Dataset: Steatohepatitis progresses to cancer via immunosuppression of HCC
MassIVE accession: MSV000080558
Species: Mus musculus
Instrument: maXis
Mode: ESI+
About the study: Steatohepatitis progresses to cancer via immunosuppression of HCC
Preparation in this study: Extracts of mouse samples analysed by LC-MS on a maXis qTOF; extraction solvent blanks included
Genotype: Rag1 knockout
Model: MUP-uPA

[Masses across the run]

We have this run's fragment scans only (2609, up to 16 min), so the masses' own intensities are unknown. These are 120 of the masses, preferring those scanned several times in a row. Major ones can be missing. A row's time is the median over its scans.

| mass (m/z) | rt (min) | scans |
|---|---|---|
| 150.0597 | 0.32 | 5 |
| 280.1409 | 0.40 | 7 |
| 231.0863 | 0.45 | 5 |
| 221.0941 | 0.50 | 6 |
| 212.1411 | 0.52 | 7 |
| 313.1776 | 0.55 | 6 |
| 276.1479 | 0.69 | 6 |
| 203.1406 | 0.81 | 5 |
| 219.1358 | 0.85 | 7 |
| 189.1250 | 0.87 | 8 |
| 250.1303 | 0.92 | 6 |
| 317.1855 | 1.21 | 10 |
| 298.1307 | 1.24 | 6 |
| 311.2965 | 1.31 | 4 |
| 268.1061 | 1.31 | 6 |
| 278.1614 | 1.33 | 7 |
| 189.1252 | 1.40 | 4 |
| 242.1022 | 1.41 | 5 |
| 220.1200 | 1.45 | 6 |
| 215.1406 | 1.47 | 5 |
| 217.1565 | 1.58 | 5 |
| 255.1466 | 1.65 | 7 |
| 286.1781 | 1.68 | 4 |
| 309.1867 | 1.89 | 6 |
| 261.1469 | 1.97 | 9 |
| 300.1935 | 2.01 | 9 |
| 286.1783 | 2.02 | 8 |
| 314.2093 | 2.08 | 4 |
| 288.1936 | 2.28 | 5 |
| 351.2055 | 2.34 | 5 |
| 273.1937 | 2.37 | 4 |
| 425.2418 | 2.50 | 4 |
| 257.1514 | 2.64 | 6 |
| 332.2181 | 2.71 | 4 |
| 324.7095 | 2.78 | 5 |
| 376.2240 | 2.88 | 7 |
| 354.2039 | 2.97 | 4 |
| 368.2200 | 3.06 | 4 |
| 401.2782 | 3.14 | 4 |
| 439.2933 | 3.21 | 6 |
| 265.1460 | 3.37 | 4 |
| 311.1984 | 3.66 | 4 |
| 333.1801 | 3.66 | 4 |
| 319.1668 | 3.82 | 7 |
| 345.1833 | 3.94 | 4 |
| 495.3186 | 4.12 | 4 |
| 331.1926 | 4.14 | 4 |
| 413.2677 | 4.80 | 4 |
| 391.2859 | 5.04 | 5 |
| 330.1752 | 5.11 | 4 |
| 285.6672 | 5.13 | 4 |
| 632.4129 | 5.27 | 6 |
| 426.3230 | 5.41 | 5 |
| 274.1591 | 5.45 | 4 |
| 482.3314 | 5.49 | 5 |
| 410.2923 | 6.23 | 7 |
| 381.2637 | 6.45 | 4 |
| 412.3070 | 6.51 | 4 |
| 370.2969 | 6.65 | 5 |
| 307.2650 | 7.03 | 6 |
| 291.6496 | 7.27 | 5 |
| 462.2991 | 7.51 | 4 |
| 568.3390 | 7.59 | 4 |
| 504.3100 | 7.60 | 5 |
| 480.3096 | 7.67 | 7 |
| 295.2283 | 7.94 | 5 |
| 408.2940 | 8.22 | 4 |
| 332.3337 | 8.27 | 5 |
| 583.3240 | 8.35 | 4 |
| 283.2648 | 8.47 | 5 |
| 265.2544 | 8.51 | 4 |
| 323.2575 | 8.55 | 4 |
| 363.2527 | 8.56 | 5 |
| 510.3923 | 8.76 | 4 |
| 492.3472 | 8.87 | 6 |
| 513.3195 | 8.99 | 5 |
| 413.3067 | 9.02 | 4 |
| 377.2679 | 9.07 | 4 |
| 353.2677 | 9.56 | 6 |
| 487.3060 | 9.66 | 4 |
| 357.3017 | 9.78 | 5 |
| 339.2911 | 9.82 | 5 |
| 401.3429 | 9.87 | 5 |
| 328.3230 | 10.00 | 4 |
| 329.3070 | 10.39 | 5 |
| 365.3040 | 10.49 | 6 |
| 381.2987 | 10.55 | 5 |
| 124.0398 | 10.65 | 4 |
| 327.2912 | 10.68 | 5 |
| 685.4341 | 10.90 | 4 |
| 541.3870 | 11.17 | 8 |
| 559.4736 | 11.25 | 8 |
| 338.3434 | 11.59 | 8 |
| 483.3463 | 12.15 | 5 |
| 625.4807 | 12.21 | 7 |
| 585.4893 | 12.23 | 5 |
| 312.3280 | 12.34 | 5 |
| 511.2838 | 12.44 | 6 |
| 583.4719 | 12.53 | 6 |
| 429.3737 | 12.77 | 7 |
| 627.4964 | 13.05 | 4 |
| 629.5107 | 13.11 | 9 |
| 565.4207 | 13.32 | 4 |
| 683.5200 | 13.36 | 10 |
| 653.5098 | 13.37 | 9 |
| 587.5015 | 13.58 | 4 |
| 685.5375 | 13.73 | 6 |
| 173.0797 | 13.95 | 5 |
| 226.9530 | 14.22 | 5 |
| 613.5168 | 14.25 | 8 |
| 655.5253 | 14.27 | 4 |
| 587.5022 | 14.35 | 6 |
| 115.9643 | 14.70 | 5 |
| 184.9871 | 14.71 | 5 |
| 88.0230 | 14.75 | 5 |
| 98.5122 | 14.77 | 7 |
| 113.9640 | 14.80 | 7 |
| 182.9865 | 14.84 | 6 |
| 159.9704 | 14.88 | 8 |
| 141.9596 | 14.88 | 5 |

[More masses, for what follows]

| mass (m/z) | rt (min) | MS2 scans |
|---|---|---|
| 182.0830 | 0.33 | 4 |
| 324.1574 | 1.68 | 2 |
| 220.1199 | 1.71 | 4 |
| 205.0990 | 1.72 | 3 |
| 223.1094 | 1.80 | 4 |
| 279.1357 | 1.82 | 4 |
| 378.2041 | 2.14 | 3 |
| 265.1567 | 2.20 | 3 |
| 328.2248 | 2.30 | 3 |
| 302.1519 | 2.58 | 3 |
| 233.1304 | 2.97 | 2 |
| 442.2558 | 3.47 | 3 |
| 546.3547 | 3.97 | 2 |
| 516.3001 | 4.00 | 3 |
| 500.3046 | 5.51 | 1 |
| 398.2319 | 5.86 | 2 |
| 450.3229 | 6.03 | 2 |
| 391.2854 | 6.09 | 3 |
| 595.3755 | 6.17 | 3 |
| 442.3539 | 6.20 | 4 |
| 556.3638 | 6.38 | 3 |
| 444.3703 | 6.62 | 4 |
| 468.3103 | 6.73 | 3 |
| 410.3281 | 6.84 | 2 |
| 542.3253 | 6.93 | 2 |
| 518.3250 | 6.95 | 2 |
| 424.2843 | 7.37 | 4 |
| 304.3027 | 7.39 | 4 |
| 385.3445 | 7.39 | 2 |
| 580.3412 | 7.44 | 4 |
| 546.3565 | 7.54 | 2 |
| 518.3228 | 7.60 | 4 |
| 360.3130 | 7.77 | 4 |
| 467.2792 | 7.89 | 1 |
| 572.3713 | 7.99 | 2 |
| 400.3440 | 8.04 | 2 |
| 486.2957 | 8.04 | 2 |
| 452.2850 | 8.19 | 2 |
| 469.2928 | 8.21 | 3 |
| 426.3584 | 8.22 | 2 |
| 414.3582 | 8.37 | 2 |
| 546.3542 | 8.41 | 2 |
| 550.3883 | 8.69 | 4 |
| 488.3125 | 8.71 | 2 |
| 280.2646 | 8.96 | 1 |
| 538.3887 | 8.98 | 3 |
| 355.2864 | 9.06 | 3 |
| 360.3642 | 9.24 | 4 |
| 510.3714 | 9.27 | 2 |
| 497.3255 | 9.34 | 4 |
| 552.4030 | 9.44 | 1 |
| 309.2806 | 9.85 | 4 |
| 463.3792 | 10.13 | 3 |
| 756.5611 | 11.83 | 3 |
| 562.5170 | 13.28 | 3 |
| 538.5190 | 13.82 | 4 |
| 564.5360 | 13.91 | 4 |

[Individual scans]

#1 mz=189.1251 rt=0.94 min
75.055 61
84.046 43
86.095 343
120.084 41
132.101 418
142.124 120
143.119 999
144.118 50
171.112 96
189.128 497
Formula C8H16N2O3, ion [M+H]+. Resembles Gly-Leu (CC(C)CC(NC(=O)CN)C(=O)O) but not peak for peak; possibly an isomer. Alternative with the same formula: Gly-Ile (CCC(C)C(NC(=O)CN)C(=O)O). Compound class: Carboxylic acids and derivatives.
Peak assignments: 143.119 = C7H15N2O+ | 132.101 = C6H14NO2+ | 86.095 = C5H12N+

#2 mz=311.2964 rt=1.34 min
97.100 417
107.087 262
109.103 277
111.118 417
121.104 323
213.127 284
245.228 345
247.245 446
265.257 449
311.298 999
A weak lead: FA 18:1 ethyl ester, C20H38O2, [M+H]+.

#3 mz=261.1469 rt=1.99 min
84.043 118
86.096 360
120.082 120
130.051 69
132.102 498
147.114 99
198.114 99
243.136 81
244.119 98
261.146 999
[M+H]+ of C11H20N2O5. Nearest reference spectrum gamma-Glutamylleucine, CC(C)CC(NC(=O)CCC(N)C(=O)O)C(=O)O; the fit is partial, so an isomer is as likely. Compound class: Organic acids and derivatives > Carboxylic acids and derivatives.
Peak assignments: 261.146 = precursor | 244.119 = C11H18NO5+ | 243.136 = C11H19N2O4+ | 198.114 = C10H16NO3+ | 132.102 = C6H14NO2+ | 130.051 = C5H8NO3+ | 86.096 = C5H12N+ | 84.043 = C4H6NO+

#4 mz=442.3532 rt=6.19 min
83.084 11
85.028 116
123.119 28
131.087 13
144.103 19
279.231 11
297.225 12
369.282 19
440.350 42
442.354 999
[M+H]+ of CAR 18:1;O, C25H47NO5 (rule-based lipid annotation).
Peak assignments: 442.354 = precursor | 279.231 = C18H31O2+ | 144.103 = C7H14NO2+ | 131.087 = C10H11+ | 123.119 = C9H15+ | 85.028 = C4H5O2+

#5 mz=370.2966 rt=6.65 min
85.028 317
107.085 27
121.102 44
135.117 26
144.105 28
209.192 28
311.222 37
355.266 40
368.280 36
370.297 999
[M+H]+ of CAR 14:1, C21H39NO4 (rule-based lipid annotation).
Peak assignments: 370.297 = precursor | 311.222 = C18H31O4+ | 209.192 = C14H25O+ | 135.117 = C10H15+ | 121.102 = C9H13+ | 107.085 = C8H11+ | 85.028 = C4H5O2+

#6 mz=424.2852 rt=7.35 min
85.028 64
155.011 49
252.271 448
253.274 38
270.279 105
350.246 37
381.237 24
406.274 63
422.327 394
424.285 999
Probably LPE O-15:1, C20H42NO6P, as [M+H]+. Estimated probability 0.74.
Peak assignments: 424.285 = precursor | 406.274 = C20H41NO5P+ | 350.246 = C17H37NO4P+ | 270.279 = C17H36NO+ | 252.271 = C17H34N+ | 155.011 = C3H8O5P+ | 85.028 = C4H5O2+

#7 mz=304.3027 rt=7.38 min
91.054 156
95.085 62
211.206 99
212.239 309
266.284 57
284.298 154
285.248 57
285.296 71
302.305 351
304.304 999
[M]+ of C21H38N: Benzododecinium, CCCCCCCCCCCC[N+](C)(C)Cc1ccccc1, or an isomer much like it.

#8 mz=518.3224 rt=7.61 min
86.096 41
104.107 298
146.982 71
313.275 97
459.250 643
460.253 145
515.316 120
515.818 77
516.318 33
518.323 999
C24H50NO7P, [M+Na]+: LPC 16:0 or an isomer (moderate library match). Belongs to lysophosphatidylcholine.
Peak assignments: 518.323 = precursor | 459.250 = C21H41NaO7P+ | 313.275 = C19H37O3+ | 146.982 = C2H5NaO4P+ | 104.107 = C5H14NO+ | 86.096 = C5H12N+

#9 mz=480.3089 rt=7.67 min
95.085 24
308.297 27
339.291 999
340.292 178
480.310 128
Level 3: LPE 18:1 | C23H46NO7P | [M+H]+.
Peak assignments: 480.310 = precursor | 339.291 = C21H39O3+

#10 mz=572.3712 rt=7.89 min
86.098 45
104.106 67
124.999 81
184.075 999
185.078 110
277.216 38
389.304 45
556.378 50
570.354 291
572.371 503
Level 3: LPC 22:4 | C30H54NO7P | [M+H]+. Double-bond position and branching are not determined.
Peak assignments: 572.371 = precursor | 389.304 = C25H41O3+ | 124.999 = C2H6O4P+ | 104.106 = C5H14NO+ | 86.098 = C5H12N+

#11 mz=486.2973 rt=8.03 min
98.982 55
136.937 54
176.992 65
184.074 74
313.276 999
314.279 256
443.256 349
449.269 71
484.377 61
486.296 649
A weak lead: LPE O-18:2, C23H46NO6P, [M+Na]+. This scan alone may not settle the call. Estimated probability 0.54.
Peak assignments: 486.296 = precursor | 443.256 = C21H41NaO6P+ | 313.276 = C19H37O3+ | 176.992 = C3H7NaO5P+

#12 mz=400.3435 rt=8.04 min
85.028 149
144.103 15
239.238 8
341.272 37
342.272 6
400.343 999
[M+H]+ of CAR 16:0, C23H45NO4 (rule-based lipid annotation). The spectrum gives chain length, not branching or attachment site.
Peak assignments: 400.343 = precursor | 341.272 = C20H37O4+ | 239.238 = C16H31O+ | 144.103 = C7H14NO2+ | 85.028 = C4H5O2+

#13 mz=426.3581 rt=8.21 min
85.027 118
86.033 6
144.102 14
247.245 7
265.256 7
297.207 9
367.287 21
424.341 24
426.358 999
Level 3: CAR 18:1 | C25H47NO4 | [M+H]+.
Peak assignments: 426.358 = precursor | 367.287 = C22H39O4+ | 297.207 = C17H29O4+ | 265.256 = C18H33O+ | 247.245 = C18H31+ | 144.102 = C7H14NO2+ | 85.027 = C4H5O2+

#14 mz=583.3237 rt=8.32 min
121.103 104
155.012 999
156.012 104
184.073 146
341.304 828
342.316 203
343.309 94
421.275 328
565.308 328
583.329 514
Probably LPI 18:0, C27H53O12P, as [M+H-H2O]+. This scan alone may not settle the call. Estimated probability 0.79.
Peak assignments: 583.329 = precursor | 421.275 = C21H42O6P+ | 341.304 = C21H41O3+ | 121.103 = C9H13+

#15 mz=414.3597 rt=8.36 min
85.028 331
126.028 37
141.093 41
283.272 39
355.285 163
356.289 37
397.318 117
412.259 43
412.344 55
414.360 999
Lipid: CAR 17:0 (C24H47NO4, [M+H]+).
Peak assignments: 414.360 = precursor | 355.285 = C21H39O4+ | 141.093 = C8H13O2+ | 85.028 = C4H5O2+

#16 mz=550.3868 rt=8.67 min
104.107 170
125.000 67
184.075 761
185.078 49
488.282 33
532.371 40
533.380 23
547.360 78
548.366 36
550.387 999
Lipid: LPC 20:1 (C28H56NO7P, [M+H]+).
Peak assignments: 550.387 = precursor | 125.000 = C2H6O4P+ | 104.107 = C5H14NO+

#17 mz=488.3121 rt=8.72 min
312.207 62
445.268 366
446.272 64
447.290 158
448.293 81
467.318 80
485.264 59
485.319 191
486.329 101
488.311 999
A weak lead: LPE O-18:1, C23H48NO6P, [M+Na]+. Estimated probability 0.58.
Peak assignments: 488.311 = precursor | 445.268 = C21H43NaO6P+

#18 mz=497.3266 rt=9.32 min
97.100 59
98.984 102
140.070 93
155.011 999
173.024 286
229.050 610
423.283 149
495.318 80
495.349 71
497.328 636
Probably LPG O-18:1, C24H49O8P, as [M+H]+. Estimated probability 0.87.
Peak assignments: 497.328 = precursor | 155.011 = C3H8O5P+ | 98.984 = H4O4P+

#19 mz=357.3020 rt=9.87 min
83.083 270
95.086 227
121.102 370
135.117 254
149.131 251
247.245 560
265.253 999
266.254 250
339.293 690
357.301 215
MG 18:1, C21H40O4, [M+H]+ (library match). Class: monoacylglycerol.
Peak assignments: 357.301 = precursor | 339.293 = C21H39O3+ | 265.253 = C18H33O+ | 247.245 = C18H31+ | 135.117 = C10H15+ | 121.102 = C9H13+ | 95.086 = C7H11+

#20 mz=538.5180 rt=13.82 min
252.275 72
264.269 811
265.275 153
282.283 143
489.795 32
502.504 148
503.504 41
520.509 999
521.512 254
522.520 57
[M+H]+ of Cer 18:1;O2/16:0, C34H67NO3; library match, given at the level the spectrum supports. Compound class: ceramide.
Peak assignments: 520.509 = C34H66NO2+ | 502.504 = C34H64NO+ | 282.283 = C18H36NO+ | 264.269 = C18H34N+

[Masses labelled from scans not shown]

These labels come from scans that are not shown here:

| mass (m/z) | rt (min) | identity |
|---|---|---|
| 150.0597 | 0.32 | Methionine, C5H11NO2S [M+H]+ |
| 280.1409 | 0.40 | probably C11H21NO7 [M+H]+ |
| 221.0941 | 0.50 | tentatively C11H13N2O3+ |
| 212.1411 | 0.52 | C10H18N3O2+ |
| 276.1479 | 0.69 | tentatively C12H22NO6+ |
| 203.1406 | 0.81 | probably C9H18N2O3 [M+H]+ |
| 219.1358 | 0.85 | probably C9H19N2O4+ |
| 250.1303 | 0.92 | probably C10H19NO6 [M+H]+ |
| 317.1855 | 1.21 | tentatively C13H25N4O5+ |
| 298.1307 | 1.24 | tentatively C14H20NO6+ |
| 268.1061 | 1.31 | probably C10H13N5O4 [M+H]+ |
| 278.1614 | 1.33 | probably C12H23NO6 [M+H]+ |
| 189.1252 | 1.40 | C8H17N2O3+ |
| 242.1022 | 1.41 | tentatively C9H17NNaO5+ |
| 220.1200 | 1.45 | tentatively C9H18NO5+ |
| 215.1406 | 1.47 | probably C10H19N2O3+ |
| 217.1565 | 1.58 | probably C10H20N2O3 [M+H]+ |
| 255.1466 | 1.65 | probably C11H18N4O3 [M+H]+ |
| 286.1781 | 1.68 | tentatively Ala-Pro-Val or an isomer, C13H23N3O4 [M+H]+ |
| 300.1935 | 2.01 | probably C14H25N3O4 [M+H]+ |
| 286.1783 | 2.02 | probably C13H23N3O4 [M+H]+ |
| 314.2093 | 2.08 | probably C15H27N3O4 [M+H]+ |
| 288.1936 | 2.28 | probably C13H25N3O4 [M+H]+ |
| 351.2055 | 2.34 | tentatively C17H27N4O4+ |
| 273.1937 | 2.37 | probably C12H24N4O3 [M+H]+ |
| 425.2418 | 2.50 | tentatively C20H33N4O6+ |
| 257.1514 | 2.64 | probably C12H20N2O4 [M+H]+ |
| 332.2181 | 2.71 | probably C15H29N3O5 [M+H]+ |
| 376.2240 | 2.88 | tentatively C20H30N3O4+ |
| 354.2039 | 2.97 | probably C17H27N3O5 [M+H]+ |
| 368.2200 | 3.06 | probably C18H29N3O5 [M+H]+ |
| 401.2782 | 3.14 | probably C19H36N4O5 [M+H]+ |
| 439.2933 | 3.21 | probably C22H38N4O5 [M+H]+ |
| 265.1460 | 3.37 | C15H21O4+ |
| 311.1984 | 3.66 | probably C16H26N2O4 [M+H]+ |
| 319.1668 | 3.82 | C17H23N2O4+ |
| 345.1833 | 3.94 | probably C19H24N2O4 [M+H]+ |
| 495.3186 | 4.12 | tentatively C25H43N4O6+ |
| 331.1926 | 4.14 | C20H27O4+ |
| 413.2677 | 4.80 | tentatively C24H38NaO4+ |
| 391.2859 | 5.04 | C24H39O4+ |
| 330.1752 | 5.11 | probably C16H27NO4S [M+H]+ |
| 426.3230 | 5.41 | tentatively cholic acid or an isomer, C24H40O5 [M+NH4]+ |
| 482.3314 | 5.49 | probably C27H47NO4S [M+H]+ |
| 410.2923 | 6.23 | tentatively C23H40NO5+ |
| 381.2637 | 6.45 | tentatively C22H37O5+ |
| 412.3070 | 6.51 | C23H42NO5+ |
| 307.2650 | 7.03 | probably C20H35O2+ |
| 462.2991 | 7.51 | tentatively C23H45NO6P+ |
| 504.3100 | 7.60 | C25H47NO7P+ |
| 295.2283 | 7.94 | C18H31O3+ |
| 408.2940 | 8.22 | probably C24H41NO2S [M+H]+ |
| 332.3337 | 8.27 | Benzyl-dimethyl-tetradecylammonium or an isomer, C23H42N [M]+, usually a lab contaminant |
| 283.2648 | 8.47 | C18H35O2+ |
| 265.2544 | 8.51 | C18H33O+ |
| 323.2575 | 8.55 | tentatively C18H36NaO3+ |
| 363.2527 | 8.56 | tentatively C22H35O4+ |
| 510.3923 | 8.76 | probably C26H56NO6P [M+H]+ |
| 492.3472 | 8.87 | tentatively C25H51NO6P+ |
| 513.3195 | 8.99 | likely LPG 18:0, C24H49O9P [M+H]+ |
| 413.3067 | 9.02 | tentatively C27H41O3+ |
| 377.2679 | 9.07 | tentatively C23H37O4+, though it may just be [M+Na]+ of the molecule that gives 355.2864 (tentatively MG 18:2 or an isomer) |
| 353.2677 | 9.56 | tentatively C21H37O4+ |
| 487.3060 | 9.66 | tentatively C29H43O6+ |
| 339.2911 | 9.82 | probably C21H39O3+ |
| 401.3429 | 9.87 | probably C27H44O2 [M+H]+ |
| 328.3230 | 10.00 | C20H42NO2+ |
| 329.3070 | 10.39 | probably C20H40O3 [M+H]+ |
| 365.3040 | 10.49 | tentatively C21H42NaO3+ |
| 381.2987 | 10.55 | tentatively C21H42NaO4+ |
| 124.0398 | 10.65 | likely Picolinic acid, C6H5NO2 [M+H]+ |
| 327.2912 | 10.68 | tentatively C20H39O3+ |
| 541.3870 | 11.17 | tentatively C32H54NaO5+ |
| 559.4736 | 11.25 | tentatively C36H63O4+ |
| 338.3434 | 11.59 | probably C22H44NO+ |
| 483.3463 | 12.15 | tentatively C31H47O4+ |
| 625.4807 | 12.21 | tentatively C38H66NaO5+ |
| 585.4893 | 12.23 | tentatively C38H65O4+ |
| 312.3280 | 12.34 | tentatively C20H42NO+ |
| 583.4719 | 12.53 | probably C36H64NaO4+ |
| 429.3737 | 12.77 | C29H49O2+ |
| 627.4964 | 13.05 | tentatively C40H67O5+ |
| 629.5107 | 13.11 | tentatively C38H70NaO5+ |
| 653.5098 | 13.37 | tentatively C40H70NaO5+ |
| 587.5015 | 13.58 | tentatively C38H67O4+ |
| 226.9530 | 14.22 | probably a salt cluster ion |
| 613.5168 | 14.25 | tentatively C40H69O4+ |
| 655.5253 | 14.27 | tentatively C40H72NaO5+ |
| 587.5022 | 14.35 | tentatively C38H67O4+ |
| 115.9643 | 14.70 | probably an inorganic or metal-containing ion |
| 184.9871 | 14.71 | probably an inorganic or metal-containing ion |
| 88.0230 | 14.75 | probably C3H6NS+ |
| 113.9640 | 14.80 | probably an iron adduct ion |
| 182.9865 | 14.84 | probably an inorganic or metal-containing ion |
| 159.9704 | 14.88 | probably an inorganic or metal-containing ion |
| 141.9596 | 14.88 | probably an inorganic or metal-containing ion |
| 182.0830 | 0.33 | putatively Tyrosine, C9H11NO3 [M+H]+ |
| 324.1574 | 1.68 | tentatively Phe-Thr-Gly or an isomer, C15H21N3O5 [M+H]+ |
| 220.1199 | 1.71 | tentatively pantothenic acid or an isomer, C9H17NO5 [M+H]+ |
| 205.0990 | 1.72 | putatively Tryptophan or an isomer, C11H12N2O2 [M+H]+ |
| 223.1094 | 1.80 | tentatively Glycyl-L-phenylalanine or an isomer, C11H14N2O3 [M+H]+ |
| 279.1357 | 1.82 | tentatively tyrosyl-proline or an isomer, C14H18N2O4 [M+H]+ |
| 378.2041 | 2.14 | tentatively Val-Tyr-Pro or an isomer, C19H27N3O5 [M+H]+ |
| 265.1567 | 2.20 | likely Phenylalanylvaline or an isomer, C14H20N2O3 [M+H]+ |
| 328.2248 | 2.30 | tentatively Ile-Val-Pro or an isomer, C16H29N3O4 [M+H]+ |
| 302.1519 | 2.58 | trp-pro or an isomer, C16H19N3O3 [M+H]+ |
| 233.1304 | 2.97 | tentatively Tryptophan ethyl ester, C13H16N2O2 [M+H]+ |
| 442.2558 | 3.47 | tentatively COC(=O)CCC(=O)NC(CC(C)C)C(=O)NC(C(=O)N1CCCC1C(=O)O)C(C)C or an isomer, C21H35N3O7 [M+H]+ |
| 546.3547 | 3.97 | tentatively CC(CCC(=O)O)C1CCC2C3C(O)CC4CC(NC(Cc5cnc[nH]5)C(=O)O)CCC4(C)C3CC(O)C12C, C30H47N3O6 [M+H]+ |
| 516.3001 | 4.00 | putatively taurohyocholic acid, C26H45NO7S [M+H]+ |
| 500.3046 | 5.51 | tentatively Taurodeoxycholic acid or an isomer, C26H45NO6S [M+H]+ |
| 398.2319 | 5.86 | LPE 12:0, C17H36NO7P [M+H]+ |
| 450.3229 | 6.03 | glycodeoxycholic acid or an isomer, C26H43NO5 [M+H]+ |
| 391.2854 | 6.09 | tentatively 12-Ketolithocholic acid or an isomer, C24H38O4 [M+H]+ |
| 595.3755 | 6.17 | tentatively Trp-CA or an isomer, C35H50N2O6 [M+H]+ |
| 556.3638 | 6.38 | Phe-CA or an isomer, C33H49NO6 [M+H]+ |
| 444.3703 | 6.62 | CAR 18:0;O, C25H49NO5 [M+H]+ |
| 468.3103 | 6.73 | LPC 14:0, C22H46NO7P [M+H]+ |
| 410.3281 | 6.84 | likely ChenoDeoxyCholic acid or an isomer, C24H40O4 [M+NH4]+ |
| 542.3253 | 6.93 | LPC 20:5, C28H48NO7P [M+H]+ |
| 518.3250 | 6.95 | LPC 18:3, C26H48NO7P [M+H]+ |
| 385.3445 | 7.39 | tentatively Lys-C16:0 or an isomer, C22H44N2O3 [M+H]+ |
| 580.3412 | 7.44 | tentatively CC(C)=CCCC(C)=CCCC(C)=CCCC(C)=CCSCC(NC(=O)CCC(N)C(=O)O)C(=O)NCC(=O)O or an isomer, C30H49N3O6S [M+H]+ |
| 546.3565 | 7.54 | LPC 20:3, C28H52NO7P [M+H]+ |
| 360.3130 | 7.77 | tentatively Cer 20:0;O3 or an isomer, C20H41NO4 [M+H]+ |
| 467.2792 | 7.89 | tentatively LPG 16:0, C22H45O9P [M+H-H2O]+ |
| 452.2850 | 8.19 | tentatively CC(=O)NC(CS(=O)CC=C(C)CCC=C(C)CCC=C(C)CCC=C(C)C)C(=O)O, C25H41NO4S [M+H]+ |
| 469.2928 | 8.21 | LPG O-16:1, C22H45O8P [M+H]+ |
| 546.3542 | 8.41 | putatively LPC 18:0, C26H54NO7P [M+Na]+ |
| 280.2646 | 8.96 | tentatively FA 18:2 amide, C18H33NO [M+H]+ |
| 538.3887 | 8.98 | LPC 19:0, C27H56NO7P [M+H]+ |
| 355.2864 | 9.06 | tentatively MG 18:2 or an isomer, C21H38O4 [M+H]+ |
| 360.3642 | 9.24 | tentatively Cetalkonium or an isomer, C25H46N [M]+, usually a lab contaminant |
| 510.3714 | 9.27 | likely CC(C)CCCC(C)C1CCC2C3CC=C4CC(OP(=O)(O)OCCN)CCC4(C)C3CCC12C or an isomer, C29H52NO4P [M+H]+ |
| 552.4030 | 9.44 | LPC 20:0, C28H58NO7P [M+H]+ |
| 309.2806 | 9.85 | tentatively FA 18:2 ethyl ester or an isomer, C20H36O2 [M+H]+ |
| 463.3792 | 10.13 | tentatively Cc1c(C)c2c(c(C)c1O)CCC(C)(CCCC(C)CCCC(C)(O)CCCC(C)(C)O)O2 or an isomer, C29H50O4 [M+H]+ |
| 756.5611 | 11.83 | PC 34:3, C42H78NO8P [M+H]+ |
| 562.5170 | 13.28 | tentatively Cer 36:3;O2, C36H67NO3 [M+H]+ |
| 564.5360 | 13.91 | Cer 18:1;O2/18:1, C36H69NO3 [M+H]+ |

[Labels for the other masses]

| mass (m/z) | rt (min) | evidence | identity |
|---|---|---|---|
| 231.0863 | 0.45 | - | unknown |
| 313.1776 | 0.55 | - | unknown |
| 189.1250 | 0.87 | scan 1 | tentatively Gly-Leu or an isomer, C8H16N2O3 [M+H]+ |
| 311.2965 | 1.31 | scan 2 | tentatively FA 18:1 ethyl ester, C20H38O2 [M+H]+ |
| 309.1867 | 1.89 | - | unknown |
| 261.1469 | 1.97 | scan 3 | tentatively gamma-Glutamylleucine or an isomer, C11H20N2O5 [M+H]+ |
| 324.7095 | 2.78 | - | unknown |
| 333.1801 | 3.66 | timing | probably [M+Na]+ of the molecule that gives 311.1984 (C16H26N2O4) |
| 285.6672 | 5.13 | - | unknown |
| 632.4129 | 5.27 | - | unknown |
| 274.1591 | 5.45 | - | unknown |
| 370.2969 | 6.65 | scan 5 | CAR 14:1, C21H39NO4 [M+H]+ |
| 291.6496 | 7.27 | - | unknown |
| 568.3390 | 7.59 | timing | probably [M+Na]+ of the molecule that gives 546.3565 (LPC 20:3) |
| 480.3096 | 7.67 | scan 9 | LPE 18:1, C23H46NO7P [M+H]+ |
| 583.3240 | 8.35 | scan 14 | likely LPI 18:0, C27H53O12P [M+H-H2O]+ |
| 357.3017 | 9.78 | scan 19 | putatively MG 18:1, C21H40O4 [M+H]+ |
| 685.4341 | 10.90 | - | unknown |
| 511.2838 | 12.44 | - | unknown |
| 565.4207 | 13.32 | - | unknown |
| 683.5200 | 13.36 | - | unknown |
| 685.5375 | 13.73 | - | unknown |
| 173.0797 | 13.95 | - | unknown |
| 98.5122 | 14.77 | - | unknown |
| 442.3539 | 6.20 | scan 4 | CAR 18:1;O, C25H47NO5 [M+H]+ |
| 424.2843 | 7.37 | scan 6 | likely LPE O-15:1, C20H42NO6P [M+H]+ |
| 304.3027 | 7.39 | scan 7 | likely Benzododecinium or an isomer, C21H38N [M]+, usually a lab contaminant |
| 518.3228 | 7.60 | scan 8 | tentatively LPC 16:0 or an isomer, C24H50NO7P [M+Na]+ |
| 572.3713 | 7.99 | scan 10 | LPC 22:4, C30H54NO7P [M+H]+ |
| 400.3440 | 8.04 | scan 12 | CAR 16:0, C23H45NO4 [M+H]+ |
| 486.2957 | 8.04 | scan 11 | tentatively LPE O-18:2, C23H46NO6P [M+Na]+ |
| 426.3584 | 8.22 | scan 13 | CAR 18:1, C25H47NO4 [M+H]+ |
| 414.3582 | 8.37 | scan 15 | CAR 17:0, C24H47NO4 [M+H]+ |
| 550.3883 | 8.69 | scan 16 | LPC 20:1, C28H56NO7P [M+H]+ |
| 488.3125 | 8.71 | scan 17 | tentatively LPE O-18:1, C23H48NO6P [M+Na]+ |
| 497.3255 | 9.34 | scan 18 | likely LPG O-18:1, C24H49O8P [M+H]+ |
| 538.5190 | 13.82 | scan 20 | putatively Cer 18:1;O2/16:0, C34H67NO3 [M+H]+ |

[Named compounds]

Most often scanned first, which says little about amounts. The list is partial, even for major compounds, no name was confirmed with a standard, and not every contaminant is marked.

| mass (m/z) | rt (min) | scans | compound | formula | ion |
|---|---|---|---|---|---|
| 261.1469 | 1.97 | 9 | tentatively gamma-Glutamylleucine or an isomer | C11H20N2O5 | [M+H]+ |
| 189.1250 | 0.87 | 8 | tentatively Gly-Leu or an isomer | C8H16N2O3 | [M+H]+ |
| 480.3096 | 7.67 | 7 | LPE 18:1 | C23H46NO7P | [M+H]+ |
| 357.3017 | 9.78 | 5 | putatively MG 18:1 | C21H40O4 | [M+H]+ |
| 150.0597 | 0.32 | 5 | Methionine | C5H11NO2S | [M+H]+ |
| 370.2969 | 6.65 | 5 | CAR 14:1 | C21H39NO4 | [M+H]+ |
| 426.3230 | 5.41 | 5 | tentatively cholic acid or an isomer | C24H40O5 | [M+NH4]+ |
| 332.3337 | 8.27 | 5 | Benzyl-dimethyl-tetradecylammonium or an isomer, usually a lab contaminant | C23H42N | [M]+ |
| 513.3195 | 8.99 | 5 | likely LPG 18:0 | C24H49O9P | [M+H]+ |
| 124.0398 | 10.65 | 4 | likely Picolinic acid | C6H5NO2 | [M+H]+ |
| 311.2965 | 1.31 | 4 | tentatively FA 18:1 ethyl ester | C20H38O2 | [M+H]+ |
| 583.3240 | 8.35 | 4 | likely LPI 18:0 | C27H53O12P | [M+H-H2O]+ |
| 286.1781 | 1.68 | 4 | tentatively Ala-Pro-Val or an isomer | C13H23N3O4 | [M+H]+ |
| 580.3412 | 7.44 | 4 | tentatively CC(C)=CCCC(C)=CCCC(C)=CCCC(C)=CCSCC(NC(=O)CCC(N)C(=O)O)C(=O)NCC(=O)O or an isomer | C30H49N3O6S | [M+H]+ |
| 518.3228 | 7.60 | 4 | tentatively LPC 16:0 or an isomer | C24H50NO7P | [M+Na]+ |
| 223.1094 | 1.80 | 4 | tentatively Glycyl-L-phenylalanine or an isomer | C11H14N2O3 | [M+H]+ |
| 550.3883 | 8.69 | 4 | LPC 20:1 | C28H56NO7P | [M+H]+ |
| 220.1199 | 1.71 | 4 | tentatively pantothenic acid or an isomer | C9H17NO5 | [M+H]+ |
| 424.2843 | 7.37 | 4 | likely LPE O-15:1 | C20H42NO6P | [M+H]+ |
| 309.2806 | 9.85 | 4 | tentatively FA 18:2 ethyl ester or an isomer | C20H36O2 | [M+H]+ |
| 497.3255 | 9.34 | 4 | likely LPG O-18:1 | C24H49O8P | [M+H]+ |
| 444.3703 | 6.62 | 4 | CAR 18:0;O | C25H49NO5 | [M+H]+ |
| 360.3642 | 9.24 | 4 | tentatively Cetalkonium or an isomer, usually a lab contaminant | C25H46N | [M]+ |
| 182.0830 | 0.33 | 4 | putatively Tyrosine | C9H11NO3 | [M+H]+ |
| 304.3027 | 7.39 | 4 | likely Benzododecinium or an isomer, usually a lab contaminant | C21H38N | [M]+ |
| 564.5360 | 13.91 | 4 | Cer 18:1;O2/18:1 | C36H69NO3 | [M+H]+ |
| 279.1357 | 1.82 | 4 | tentatively tyrosyl-proline or an isomer | C14H18N2O4 | [M+H]+ |
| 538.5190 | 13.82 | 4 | putatively Cer 18:1;O2/16:0 | C34H67NO3 | [M+H]+ |
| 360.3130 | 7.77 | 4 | tentatively Cer 20:0;O3 or an isomer | C20H41NO4 | [M+H]+ |
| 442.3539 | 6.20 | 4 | CAR 18:1;O | C25H47NO5 | [M+H]+ |
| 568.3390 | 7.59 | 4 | LPC 20:3 | C28H52NO7P | probably [M+Na]+ |
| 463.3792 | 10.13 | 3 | tentatively Cc1c(C)c2c(c(C)c1O)CCC(C)(CCCC(C)CCCC(C)(O)CCCC(C)(C)O)O2 or an isomer | C29H50O4 | [M+H]+ |
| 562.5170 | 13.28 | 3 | tentatively Cer 36:3;O2 | C36H67NO3 | [M+H]+ |
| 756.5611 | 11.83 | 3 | PC 34:3 | C42H78NO8P | [M+H]+ |
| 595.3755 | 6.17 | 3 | tentatively Trp-CA or an isomer | C35H50N2O6 | [M+H]+ |
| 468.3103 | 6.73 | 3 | LPC 14:0 | C22H46NO7P | [M+H]+ |
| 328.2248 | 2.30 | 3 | tentatively Ile-Val-Pro or an isomer | C16H29N3O4 | [M+H]+ |
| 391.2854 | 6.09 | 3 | tentatively 12-Ketolithocholic acid or an isomer | C24H38O4 | [M+H]+ |
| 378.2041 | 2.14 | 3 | tentatively Val-Tyr-Pro or an isomer | C19H27N3O5 | [M+H]+ |
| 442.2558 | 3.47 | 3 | tentatively COC(=O)CCC(=O)NC(CC(C)C)C(=O)NC(C(=O)N1CCCC1C(=O)O)C(C)C or an isomer | C21H35N3O7 | [M+H]+ |
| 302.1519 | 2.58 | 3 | trp-pro or an isomer | C16H19N3O3 | [M+H]+ |
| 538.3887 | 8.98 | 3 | LPC 19:0 | C27H56NO7P | [M+H]+ |
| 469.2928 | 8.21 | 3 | LPG O-16:1 | C22H45O8P | [M+H]+ |
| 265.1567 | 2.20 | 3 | likely Phenylalanylvaline or an isomer | C14H20N2O3 | [M+H]+ |
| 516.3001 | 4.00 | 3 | putatively taurohyocholic acid | C26H45NO7S | [M+H]+ |
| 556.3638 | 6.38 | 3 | Phe-CA or an isomer | C33H49NO6 | [M+H]+ |
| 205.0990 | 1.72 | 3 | putatively Tryptophan or an isomer | C11H12N2O2 | [M+H]+ |
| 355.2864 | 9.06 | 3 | tentatively MG 18:2 or an isomer | C21H38O4 | [M+H]+ |
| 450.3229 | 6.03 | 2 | glycodeoxycholic acid or an isomer | C26H43NO5 | [M+H]+ |
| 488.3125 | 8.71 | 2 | tentatively LPE O-18:1 | C23H48NO6P | [M+Na]+ |
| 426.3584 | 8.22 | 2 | CAR 18:1 | C25H47NO4 | [M+H]+ |
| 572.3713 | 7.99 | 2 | LPC 22:4 | C30H54NO7P | [M+H]+ |
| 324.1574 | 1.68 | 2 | tentatively Phe-Thr-Gly or an isomer | C15H21N3O5 | [M+H]+ |
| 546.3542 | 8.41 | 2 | putatively LPC 18:0 | C26H54NO7P | [M+Na]+ |
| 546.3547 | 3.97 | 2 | tentatively CC(CCC(=O)O)C1CCC2C3C(O)CC4CC(NC(Cc5cnc[nH]5)C(=O)O)CCC4(C)C3CC(O)C12C | C30H47N3O6 | [M+H]+ |
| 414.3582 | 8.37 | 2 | CAR 17:0 | C24H47NO4 | [M+H]+ |
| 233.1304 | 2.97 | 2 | tentatively Tryptophan ethyl ester | C13H16N2O2 | [M+H]+ |
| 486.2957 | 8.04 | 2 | tentatively LPE O-18:2 | C23H46NO6P | [M+Na]+ |
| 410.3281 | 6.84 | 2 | likely ChenoDeoxyCholic acid or an isomer | C24H40O4 | [M+NH4]+ |
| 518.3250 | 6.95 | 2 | LPC 18:3 | C26H48NO7P | [M+H]+ |
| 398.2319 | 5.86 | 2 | LPE 12:0 | C17H36NO7P | [M+H]+ |
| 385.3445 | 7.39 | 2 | tentatively Lys-C16:0 or an isomer | C22H44N2O3 | [M+H]+ |
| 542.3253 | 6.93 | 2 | LPC 20:5 | C28H48NO7P | [M+H]+ |
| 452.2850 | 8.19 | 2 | tentatively CC(=O)NC(CS(=O)CC=C(C)CCC=C(C)CCC=C(C)CCC=C(C)C)C(=O)O | C25H41NO4S | [M+H]+ |
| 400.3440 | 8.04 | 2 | CAR 16:0 | C23H45NO4 | [M+H]+ |
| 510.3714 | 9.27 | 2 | likely CC(C)CCCC(C)C1CCC2C3CC=C4CC(OP(=O)(O)OCCN)CCC4(C)C3CCC12C or an isomer | C29H52NO4P | [M+H]+ |
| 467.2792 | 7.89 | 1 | tentatively LPG 16:0 | C22H45O9P | [M+H-H2O]+ |
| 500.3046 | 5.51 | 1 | tentatively Taurodeoxycholic acid or an isomer | C26H45NO6S | [M+H]+ |
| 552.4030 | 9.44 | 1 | LPC 20:0 | C28H58NO7P | [M+H]+ |
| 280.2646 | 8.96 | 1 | tentatively FA 18:2 amide | C18H33NO | [M+H]+ |